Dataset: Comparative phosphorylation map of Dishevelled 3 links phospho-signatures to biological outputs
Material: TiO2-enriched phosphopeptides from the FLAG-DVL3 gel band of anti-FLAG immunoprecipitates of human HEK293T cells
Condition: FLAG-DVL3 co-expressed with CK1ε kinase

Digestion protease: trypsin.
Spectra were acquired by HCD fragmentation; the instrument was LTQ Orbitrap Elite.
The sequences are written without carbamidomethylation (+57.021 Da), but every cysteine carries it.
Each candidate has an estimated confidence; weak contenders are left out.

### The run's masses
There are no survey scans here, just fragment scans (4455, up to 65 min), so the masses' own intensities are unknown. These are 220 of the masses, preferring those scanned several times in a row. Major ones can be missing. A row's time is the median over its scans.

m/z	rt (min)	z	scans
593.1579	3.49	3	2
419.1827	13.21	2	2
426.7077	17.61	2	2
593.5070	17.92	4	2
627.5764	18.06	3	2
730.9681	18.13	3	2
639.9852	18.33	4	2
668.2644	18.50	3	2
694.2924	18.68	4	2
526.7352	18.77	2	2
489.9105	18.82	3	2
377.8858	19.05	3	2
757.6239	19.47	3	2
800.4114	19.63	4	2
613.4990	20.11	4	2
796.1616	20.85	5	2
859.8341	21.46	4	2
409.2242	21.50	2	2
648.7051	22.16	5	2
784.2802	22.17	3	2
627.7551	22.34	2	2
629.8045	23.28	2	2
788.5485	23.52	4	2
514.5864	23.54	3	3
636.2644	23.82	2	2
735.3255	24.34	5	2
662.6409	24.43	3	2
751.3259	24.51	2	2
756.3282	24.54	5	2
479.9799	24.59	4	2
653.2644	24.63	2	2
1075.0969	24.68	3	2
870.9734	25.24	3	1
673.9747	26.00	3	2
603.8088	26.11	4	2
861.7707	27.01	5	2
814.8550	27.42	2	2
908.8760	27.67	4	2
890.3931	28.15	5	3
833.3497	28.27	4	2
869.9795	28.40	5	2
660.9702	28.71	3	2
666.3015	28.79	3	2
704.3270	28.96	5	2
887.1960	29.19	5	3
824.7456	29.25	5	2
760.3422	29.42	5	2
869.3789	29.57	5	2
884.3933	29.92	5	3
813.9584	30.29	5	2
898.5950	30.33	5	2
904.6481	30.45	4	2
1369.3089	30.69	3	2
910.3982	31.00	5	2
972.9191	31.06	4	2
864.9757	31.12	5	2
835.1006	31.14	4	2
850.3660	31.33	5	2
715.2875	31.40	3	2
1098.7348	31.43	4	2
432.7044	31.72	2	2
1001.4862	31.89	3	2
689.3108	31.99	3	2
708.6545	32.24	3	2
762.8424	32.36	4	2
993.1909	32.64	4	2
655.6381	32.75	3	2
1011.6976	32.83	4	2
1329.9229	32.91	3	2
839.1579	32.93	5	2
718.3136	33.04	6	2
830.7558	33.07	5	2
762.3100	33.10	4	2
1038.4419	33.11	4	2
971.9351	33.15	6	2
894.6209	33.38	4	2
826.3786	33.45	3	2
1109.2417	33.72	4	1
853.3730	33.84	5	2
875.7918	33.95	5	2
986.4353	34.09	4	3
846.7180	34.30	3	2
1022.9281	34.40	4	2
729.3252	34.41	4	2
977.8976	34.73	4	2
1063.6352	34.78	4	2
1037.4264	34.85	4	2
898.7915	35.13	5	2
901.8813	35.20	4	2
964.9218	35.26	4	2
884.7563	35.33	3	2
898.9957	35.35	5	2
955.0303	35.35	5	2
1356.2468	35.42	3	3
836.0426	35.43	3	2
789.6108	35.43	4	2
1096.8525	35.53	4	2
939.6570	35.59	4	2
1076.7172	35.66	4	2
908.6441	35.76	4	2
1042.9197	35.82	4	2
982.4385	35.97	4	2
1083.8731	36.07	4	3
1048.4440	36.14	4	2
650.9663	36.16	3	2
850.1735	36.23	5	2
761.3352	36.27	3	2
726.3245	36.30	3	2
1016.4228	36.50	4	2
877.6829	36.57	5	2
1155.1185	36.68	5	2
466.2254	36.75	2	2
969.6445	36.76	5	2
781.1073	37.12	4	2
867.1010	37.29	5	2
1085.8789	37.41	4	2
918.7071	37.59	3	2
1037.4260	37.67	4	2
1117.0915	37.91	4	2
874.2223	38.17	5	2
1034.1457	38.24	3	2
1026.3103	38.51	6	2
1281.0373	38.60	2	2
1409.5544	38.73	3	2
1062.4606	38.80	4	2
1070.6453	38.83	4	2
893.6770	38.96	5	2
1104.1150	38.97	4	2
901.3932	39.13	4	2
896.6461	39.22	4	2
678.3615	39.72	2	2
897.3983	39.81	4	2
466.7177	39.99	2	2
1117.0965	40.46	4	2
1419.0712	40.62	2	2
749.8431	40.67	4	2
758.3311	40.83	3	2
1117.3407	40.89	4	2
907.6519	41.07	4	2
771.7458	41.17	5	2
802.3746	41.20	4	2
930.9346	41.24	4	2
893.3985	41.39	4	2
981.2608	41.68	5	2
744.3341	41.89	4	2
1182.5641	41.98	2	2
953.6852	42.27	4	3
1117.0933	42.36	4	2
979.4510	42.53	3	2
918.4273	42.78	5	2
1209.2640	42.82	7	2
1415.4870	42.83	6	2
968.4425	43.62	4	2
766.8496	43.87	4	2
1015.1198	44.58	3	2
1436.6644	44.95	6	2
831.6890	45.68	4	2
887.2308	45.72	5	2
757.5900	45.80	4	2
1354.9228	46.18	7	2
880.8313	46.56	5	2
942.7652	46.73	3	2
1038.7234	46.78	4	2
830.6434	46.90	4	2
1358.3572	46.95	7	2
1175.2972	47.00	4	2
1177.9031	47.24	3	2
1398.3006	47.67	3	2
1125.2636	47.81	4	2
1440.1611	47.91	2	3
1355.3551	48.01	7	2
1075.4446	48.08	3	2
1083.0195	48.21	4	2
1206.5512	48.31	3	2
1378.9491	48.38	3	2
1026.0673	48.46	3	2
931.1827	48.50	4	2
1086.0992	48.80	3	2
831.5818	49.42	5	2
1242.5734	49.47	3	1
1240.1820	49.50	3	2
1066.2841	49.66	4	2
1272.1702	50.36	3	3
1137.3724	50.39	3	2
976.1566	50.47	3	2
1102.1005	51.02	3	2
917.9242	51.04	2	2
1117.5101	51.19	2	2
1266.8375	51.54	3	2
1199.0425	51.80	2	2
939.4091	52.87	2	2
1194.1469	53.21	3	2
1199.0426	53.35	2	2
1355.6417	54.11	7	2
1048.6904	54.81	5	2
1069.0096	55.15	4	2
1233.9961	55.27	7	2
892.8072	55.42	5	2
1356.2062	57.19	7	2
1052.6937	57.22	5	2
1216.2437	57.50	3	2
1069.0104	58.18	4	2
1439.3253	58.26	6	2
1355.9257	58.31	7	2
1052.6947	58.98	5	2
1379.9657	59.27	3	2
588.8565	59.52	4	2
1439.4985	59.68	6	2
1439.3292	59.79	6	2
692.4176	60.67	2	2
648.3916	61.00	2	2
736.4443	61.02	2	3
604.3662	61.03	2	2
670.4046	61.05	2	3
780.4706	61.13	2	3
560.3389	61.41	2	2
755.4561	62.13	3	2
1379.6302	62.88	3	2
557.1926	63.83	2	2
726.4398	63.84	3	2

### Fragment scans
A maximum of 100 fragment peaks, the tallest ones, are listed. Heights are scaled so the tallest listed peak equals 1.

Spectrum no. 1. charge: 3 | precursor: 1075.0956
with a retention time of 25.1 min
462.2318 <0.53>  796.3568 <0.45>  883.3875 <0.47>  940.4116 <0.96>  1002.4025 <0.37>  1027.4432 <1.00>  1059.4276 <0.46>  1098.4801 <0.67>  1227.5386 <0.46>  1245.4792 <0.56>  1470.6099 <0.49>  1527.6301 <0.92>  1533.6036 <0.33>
Call: GGSGGSHGGGSGFGGESGGSYGGGEEASGSGGGYGGGSGK [90%]
Matched peaks:
m/z 1027.4432: y13
m/z 940.4116: y12
m/z 1527.6301: y19
m/z 1098.4801: y14
m/z 1245.4792: b16
m/z 462.2318: y6
m/z 1470.6099: y18
m/z 883.3875: y11
m/z 1059.4276: b14
m/z 796.3568: y10
m/z 1002.4025: b13
m/z 1533.6036: b20

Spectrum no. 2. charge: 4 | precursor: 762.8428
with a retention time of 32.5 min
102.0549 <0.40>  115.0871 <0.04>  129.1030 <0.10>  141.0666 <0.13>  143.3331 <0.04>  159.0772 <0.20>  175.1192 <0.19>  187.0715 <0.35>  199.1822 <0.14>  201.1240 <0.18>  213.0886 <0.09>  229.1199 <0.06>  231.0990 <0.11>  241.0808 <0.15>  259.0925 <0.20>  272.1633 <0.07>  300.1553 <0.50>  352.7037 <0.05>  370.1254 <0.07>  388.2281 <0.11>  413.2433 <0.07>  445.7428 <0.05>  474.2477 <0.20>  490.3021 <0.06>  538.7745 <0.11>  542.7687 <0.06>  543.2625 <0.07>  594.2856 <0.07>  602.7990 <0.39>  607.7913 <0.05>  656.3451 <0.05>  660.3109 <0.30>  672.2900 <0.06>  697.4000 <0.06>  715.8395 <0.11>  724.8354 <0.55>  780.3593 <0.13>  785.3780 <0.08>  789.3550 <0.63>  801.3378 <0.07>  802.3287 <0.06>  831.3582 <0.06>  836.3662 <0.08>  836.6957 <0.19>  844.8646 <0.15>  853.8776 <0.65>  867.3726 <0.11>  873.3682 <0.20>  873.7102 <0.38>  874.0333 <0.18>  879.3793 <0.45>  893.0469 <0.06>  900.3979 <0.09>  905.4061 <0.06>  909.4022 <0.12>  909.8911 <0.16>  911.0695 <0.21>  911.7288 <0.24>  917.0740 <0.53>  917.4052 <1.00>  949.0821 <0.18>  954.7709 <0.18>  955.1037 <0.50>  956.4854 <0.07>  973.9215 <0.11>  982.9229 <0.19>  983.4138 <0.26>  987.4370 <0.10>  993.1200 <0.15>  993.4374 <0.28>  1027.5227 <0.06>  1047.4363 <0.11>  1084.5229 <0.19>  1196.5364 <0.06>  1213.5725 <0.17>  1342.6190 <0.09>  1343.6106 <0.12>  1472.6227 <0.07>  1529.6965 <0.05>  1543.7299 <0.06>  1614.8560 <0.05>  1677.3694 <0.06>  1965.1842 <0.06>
Call: ADLLQREEEEEEEEDQEGDRETTIR [99%]
Matched peaks:
m/z 917.4052: y22(3+) 13C
m/z 853.8776: y14(2+)
m/z 789.3550: y13(2+)
m/z 724.8354: y12(2+)
m/z 917.0740: y22(3+)
m/z 300.1553: b3
m/z 955.1037: y23(3+) 13C
m/z 879.3793: y21(3+)
m/z 102.0549: Imm-E
m/z 602.7990: y10(2+)
m/z 187.0715: b2
m/z 660.3109: y11(2+)
m/z 159.0772: a2
m/z 259.0925: int EE
m/z 474.2477: y8(2+)
m/z 836.6957: y20(3+)
m/z 1084.5229: b9
m/z 175.1192: y1
m/z 982.9229: y16(2+)
m/z 954.7709: y23(3+)
m/z 201.1240: int DL-28
m/z 1213.5725: b10
m/z 909.8911: y15-17(2+)
m/z 844.8646: y14-18(2+)
m/z 241.0808: int EE-18
m/z 993.1200: y24(3+)
m/z 780.3593: y13-18(2+)
m/z 909.4022: y15-18(2+)
m/z 1047.4363: y17(2+)
m/z 388.2281: y6(2+)
m/z 231.0990: int ET
m/z 538.7745: y9(2+)
m/z 973.9215: y16-18(2+)
m/z 715.8395: y12-18(2+)
m/z 213.0886: int ET-18
m/z 1342.6190: b11
m/z 272.1633: a3
m/z 594.2856: y10-17(2+)
m/z 413.2433: b4
m/z 229.1199: int DL
m/z 1196.5364: b10-17
m/z 542.7687: b9(2+)
m/z 697.4000: b6
m/z 490.3021: y4
m/z 445.7428: y7(2+)

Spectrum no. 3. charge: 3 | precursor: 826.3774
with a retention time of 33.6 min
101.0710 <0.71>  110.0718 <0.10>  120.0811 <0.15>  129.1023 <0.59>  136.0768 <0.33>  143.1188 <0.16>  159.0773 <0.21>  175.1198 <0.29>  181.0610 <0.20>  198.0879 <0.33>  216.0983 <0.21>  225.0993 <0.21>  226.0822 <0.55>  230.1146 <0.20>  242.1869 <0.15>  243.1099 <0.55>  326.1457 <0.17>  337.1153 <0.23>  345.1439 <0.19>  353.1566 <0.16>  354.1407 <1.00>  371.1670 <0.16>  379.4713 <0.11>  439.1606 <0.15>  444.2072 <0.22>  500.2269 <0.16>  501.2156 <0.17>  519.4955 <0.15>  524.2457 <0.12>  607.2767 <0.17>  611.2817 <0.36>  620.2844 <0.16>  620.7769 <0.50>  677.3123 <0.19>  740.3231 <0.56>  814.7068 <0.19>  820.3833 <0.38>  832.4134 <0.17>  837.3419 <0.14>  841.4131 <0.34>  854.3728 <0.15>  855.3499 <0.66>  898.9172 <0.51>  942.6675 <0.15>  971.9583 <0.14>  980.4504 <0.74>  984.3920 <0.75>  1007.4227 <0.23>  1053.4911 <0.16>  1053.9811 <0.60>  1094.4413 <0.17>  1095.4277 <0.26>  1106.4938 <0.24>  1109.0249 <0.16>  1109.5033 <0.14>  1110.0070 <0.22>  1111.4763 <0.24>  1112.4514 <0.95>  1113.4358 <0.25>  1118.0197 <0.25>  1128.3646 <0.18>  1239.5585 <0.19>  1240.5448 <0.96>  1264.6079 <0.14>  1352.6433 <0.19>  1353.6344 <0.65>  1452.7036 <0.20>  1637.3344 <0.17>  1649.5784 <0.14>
Call: QNQFYDTQVIKQEN(deam)ESGYER [99%]
Matched peaks:
m/z 354.1407: b3-17
m/z 1240.5448: y10
m/z 1112.4514: y9
m/z 984.3920: y8
m/z 980.4504: y16(2+)
m/z 101.0710: a1
m/z 855.3499: y7
m/z 1353.6344: y11
m/z 1053.9811: y17(2+)
m/z 740.3231: y6
m/z 243.1099: b2
m/z 226.0822: b2-17
m/z 898.9172: y15(2+)
m/z 620.7769: y10(2+)
m/z 820.3833: p-18(3+)
m/z 611.2817: y5
m/z 841.4131: y14(2+)
m/z 136.0768: Imm-Y
m/z 175.1198: y1
m/z 1095.4277: y9-17
m/z 1118.0197: y18(2+)
m/z 1106.4938: b9-18
m/z 1007.4227: b8-18
m/z 1110.0070: y18-17(2+) 13C
m/z 444.2072: int DTQV
m/z 225.0993: b2-18
m/z 1452.7036: y12
m/z 230.1146: int TQ
m/z 345.1439: int DTQ
m/z 677.3123: y11(2+)
m/z 1094.4413: y9-18
m/z 501.2156: b4-17
m/z 832.4134: y14-18(2+)
m/z 500.2269: b4-18
m/z 353.1566: b3-18
m/z 1109.0249: y18-18(2+)
m/z 371.1670: b3
m/z 242.1869: int IK
m/z 120.0811: Imm-F
m/z 837.3419: y7-18
m/z 1109.5033: y18-17(2+)
m/z 524.2457: y4

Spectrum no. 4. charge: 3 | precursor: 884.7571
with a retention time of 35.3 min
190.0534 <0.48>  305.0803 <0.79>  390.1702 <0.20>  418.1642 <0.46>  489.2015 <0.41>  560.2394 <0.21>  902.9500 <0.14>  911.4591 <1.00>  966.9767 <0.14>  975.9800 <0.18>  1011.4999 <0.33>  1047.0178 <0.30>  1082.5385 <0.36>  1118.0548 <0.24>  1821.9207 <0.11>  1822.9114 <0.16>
Call: (ac)-M(ox)DLAAAAEPGAGSQHLEVRDEVAEK [90%]
Matched peaks:
m/z 911.4591: y17(2+)
m/z 305.0803: b2
m/z 190.0534: b1
m/z 418.1642: b3
m/z 489.2015: b4
m/z 1082.5385: y21(2+)
m/z 1011.4999: y19(2+)
m/z 1047.0178: y20(2+)
m/z 1118.0548: y22(2+)
m/z 560.2394: b5
m/z 390.1702: a3
m/z 975.9800: y18(2+)
m/z 1822.9114: y17 13C
m/z 902.9500: y17-17(2+)
m/z 966.9767: y18-18(2+)
m/z 1821.9207: y17

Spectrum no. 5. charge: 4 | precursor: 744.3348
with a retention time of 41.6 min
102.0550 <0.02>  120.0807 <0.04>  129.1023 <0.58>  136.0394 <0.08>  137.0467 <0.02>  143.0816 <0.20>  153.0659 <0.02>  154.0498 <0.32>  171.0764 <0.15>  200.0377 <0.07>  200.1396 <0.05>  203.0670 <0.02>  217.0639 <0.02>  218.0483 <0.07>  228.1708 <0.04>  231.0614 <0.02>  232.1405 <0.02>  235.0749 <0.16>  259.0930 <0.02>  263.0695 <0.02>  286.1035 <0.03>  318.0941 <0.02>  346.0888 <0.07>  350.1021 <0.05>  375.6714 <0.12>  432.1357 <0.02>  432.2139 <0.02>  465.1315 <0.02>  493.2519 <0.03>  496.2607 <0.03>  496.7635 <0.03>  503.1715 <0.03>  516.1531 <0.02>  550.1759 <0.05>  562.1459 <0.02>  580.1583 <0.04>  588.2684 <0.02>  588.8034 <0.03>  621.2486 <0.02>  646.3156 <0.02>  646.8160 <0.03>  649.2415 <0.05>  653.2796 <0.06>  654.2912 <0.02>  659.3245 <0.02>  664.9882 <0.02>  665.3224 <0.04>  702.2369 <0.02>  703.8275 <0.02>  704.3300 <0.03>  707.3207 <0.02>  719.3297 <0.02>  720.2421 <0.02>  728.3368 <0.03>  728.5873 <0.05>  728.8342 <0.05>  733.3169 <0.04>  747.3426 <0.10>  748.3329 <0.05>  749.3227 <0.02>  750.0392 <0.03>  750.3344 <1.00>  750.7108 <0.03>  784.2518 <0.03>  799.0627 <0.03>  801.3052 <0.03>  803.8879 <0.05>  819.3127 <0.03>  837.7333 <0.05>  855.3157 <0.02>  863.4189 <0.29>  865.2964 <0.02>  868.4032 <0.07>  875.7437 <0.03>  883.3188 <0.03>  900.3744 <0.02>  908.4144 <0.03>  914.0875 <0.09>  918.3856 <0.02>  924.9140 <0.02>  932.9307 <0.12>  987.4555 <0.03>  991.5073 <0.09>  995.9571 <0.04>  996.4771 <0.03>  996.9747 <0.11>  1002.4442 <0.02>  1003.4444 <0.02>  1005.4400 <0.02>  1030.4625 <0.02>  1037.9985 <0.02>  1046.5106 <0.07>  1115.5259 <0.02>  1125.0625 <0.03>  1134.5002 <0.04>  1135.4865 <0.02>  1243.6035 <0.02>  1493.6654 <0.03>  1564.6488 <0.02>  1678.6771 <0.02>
Call: SM(ox)DDDFGVVKEEISDDNAKLPCFNGR [99%]
Matched peaks:
m/z 750.3344: y6
m/z 863.4189: y7
m/z 235.0749: b2
m/z 171.0764: b2-64
m/z 375.6714: y6(2+)
m/z 932.9307: y16(2+)
m/z 996.9747: y17(2+)
m/z 747.3426: y13(2+)
m/z 991.5073: y8
m/z 914.0875: y24(3+)
m/z 1046.5106: y18(2+)
m/z 868.4032: y15(2+)
m/z 346.0888: int DDD
m/z 653.2796: y5
m/z 200.1396: int AK
m/z 803.8879: y14(2+)
m/z 350.1021: b3
m/z 728.8342: p-64(4+) 13C2
m/z 728.5873: p-64(4+) 13C
m/z 580.1583: b5
m/z 120.0807: Imm-F
m/z 665.3224: y17(3+) 13C
m/z 733.3169: y6-17
m/z 228.1708: int VK
m/z 588.8034: y10(2+)
m/z 728.3368: p-64(4+)
m/z 799.0627: y21(3+)
m/z 784.2518: b7
m/z 493.2519: y4
m/z 286.1035: b3-64
m/z 750.0392: y20(3+)
m/z 704.3300: y12(2+) 13C
m/z 496.7635: y8(2+) 13C
m/z 875.7437: y23(3+)
m/z 1493.6654: y13
m/z 496.2607: y8(2+)
m/z 819.3127: b8-64
m/z 883.3188: b8
m/z 318.0941: int SDD
m/z 432.2139: y7(2+)
m/z 231.0614: int DD
m/z 259.0930: int EE
m/z 217.0639: b2-18
m/z 918.3856: b9-64
m/z 664.9882: y17(3+)
m/z 432.1357: int SDDN
m/z 465.1315: b4
m/z 203.0670: int SD
m/z 646.3156: y11(2+)
m/z 720.2421: b7-64
m/z 263.0695: int M(ox)D
m/z 232.1405: y2
m/z 1037.9985: y18-17(2+)
m/z 562.1459: b5-18
m/z 703.8275: y12(2+)
m/z 855.3157: a8
m/z 865.2964: b8-18
m/z 102.0550: Imm-E

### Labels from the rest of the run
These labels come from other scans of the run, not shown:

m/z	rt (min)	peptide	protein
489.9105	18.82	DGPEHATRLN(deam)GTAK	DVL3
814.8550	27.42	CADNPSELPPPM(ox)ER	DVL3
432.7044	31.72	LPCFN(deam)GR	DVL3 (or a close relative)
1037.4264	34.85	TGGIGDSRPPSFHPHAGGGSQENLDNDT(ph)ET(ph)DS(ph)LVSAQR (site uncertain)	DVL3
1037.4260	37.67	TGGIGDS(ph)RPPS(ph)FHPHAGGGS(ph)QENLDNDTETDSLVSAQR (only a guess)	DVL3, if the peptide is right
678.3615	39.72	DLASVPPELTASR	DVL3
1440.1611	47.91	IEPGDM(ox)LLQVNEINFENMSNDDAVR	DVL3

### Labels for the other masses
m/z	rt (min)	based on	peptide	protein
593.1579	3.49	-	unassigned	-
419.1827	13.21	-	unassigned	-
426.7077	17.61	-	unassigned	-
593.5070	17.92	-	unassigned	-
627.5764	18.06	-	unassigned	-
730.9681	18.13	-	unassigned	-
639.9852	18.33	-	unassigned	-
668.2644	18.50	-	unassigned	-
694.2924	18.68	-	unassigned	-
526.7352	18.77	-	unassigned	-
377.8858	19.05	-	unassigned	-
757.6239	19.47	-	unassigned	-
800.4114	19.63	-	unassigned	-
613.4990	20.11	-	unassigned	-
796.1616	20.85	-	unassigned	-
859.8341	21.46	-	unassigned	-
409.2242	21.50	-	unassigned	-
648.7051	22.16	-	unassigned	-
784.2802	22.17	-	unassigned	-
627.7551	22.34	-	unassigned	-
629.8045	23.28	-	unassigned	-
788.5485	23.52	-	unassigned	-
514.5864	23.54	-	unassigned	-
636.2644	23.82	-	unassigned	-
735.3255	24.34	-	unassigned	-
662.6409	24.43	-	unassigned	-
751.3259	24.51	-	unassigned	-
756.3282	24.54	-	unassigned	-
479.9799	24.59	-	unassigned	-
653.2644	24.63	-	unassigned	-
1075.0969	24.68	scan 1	GGSGGSHGGGSGFGGESGGSYGGGEEASGSGGGYGGGSGK	KRT9 (or a close relative), a contaminant
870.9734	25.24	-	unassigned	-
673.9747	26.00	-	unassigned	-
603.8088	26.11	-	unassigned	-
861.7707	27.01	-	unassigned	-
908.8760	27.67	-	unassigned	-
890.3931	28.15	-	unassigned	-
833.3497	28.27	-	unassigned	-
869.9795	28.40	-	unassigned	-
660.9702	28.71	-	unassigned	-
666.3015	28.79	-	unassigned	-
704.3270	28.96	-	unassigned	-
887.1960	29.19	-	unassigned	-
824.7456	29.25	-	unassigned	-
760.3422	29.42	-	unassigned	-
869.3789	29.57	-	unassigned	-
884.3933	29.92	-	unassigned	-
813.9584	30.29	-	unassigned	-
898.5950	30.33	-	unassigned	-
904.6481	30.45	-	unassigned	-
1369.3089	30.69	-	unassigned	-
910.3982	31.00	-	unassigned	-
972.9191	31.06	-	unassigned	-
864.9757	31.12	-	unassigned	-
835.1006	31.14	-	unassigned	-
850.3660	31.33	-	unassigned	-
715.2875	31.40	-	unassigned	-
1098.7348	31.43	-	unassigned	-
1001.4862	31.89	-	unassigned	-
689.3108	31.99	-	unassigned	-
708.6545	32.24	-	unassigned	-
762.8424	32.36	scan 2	ADLLQREEEEEEEEDQEGDRETTIR	PWP2
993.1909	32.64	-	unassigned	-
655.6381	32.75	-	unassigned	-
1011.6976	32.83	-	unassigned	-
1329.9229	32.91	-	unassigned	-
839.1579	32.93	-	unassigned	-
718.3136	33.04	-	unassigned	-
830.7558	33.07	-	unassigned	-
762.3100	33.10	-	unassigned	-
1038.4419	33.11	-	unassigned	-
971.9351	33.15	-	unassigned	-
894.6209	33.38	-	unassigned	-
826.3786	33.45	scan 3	QNQFYDTQVIKQEN(deam)ESGYER	HNRNPUL1
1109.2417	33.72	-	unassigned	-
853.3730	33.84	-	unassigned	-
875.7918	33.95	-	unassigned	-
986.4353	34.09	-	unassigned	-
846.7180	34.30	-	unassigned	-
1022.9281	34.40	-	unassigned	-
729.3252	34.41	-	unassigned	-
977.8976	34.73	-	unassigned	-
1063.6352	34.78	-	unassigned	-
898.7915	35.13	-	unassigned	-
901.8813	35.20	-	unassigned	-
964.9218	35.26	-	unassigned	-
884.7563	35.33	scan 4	(ac)-M(ox)DLAAAAEPGAGSQHLEVRDEVAEK	MCM6
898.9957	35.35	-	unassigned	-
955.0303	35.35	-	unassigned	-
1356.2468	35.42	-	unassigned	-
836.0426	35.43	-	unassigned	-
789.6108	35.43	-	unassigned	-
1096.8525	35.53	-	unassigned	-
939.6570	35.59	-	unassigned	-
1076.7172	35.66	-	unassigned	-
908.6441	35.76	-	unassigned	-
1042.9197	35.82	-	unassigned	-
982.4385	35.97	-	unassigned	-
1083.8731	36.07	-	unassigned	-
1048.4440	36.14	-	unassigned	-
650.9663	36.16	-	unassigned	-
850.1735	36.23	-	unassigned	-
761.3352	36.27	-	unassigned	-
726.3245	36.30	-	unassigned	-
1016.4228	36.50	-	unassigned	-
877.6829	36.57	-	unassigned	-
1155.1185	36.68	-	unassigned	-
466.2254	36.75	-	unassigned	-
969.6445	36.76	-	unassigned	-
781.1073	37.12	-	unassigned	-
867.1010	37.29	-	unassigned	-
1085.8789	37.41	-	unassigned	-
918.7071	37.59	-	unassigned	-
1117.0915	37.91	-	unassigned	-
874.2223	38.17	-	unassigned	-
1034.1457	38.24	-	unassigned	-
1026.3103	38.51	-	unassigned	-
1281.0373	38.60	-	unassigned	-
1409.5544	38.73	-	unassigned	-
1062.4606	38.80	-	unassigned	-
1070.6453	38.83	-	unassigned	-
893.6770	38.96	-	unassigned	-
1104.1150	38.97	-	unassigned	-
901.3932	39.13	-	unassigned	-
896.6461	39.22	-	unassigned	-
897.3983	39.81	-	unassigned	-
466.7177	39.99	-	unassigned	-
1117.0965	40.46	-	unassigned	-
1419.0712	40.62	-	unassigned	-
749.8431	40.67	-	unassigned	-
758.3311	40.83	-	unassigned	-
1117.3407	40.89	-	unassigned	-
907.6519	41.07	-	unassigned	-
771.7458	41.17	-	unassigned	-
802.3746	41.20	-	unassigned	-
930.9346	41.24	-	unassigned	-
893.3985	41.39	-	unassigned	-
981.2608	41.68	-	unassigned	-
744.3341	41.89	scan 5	SM(ox)DDDFGVVKEEISDDNAKLPCFNGR	DVL3
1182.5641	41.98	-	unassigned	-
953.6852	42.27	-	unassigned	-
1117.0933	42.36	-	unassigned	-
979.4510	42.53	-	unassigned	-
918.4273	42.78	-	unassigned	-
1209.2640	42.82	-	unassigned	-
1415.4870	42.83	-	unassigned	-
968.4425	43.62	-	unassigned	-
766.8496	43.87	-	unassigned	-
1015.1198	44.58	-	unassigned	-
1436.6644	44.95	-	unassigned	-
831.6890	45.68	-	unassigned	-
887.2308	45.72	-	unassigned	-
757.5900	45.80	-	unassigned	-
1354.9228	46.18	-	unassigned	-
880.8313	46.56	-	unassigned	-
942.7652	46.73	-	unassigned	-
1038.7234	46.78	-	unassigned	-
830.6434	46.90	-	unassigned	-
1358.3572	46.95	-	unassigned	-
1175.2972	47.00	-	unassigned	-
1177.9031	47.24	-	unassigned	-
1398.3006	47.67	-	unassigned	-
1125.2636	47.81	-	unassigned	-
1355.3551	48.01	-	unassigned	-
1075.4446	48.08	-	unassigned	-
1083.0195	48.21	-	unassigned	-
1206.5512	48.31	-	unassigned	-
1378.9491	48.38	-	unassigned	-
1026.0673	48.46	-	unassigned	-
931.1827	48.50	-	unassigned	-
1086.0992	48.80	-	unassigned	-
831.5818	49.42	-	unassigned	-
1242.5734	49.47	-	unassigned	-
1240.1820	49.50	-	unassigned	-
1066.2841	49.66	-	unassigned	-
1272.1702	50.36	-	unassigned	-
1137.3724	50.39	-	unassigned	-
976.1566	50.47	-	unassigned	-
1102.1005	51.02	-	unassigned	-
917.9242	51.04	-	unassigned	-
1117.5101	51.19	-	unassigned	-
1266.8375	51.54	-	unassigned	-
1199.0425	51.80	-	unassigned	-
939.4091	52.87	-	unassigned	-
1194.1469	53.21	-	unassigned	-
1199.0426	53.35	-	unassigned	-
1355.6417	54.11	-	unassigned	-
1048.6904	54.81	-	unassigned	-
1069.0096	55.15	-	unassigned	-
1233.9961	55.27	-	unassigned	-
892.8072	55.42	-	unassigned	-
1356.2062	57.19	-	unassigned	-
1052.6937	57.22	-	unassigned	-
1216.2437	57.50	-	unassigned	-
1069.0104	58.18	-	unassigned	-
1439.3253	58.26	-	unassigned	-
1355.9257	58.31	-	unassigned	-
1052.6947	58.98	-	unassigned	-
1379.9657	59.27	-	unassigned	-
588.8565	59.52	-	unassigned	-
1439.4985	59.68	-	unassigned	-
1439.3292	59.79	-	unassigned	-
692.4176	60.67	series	probably an ethoxylated polymer, in a series with steps of C2H4O	-
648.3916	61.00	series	probably an ethoxylated polymer, in a series with steps of C2H4O	-
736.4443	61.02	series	probably an ethoxylated polymer, in a series with steps of C2H4O	-
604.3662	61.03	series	probably an ethoxylated polymer, in a series with steps of C2H4O	-
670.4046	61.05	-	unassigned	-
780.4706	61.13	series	probably an ethoxylated polymer, in a series with steps of C2H4O	-
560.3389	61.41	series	probably an ethoxylated polymer, in a series with steps of C2H4O	-
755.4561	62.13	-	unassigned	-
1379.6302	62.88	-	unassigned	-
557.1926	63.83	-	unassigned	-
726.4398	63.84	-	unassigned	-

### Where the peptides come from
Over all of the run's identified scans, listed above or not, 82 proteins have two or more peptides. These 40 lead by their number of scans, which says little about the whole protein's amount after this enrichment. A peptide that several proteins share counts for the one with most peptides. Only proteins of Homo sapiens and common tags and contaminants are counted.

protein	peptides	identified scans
Segment polarity protein dishevelled homolog DVL-3 (DVL3, Q92997)	50	105
Keratin, type II cytoskeletal 1 (KRT1, P04264), a common contaminant	30	30
Keratin, type I cytoskeletal 10 (KRT10, P13645), a common contaminant	27	29
Heterogeneous nuclear ribonucleoprotein U-like protein 1 (HNRNPUL1, Q9BUJ2)	21	25
Keratin, type II cytoskeletal 2 epidermal (KRT2, P35908), a common contaminant	22	22
Keratin, type I cytoskeletal 9 (KRT9, P35527), a common contaminant	18	22
Nucleolar RNA helicase 2 (DDX21, Q9NR30)	12	16
Calnexin (CANX, P27824)	8	13
N-alpha-acetyltransferase 15, NatA auxiliary subunit (NAA15, Q9BXJ9)	10	12
Cell division cycle 5-like protein (CDC5L, Q99459)	11	11
Chymotrypsinogen A (P00766, Bos taurus), a common contaminant	11	11
RNA cytosine C(5)-methyltransferase NSUN2 (NSUN2, Q08J23)	9	9
Dermcidin (DCD, P81605), a common contaminant	8	8
Transcription intermediary factor 1-beta (TRIM28, Q13263)	7	8
Endoplasmin (HSP90B1, P14625)	7	8
Neutral alpha-glucosidase AB (GANAB, Q14697)	7	7
Kinesin-like protein KIF2A (KIF2A, O00139)	7	7
Nucleolin (NCL, P19338)	7	7
Heat shock 70 kDa protein 4 (HSPA4, P34932)	5	7
Ubiquitin-ribosomal protein eL40 fusion protein (UBA52, P62987) (or a close relative)	4	7
DNA replication licensing factor MCM6 (MCM6, Q14566)	5	6
La-related protein 4 (LARP4, Q71RC2)	4	6
DNA replication licensing factor MCM3 (MCM3, P25205)	5	5
Pre-mRNA-processing factor 6 (PRPF6, O94906)	5	5
Calmodulin-like protein 5 (CALML5, Q9NZT1), a common contaminant	5	5
Eukaryotic translation initiation factor 3 subunit C (EIF3C, Q99613)	5	5
Poly [ADP-ribose] polymerase 1 (PARP1, P09874)	5	5
C-1-tetrahydrofolate synthase, cytoplasmic (MTHFD1, P11586)	5	5
Trypsin (P00761, Sus scrofa), a common contaminant	5	5
Sodium/potassium-transporting ATPase subunit alpha-1 (ATP1A1, P05023)	4	4
Peptidyl-prolyl cis-trans isomerase G (PPIG, Q13427)	4	4
Keratin, type I cytoskeletal 14 (KRT14, P02533) (or a close relative), a common contaminant	4	4
DNA topoisomerase 1 (TOP1, P11387)	4	4
General transcription and DNA repair factor IIH helicase/translocase subunit XPB (ERCC3, P19447)	4	4
Protein S100-A9 (S100A9, P06702)	4	4
Elongation factor 2 (EEF2, P13639)	4	4
AP-2 complex subunit beta (AP2B1, P63010)	4	4
DNA ligase 3 (LIG3, P49916)	4	4
Ribosomal biogenesis protein LAS1L (LAS1L, Q9Y4W2)	4	4
YTH domain-containing protein 1 (YTHDC1, Q96MU7)	4	4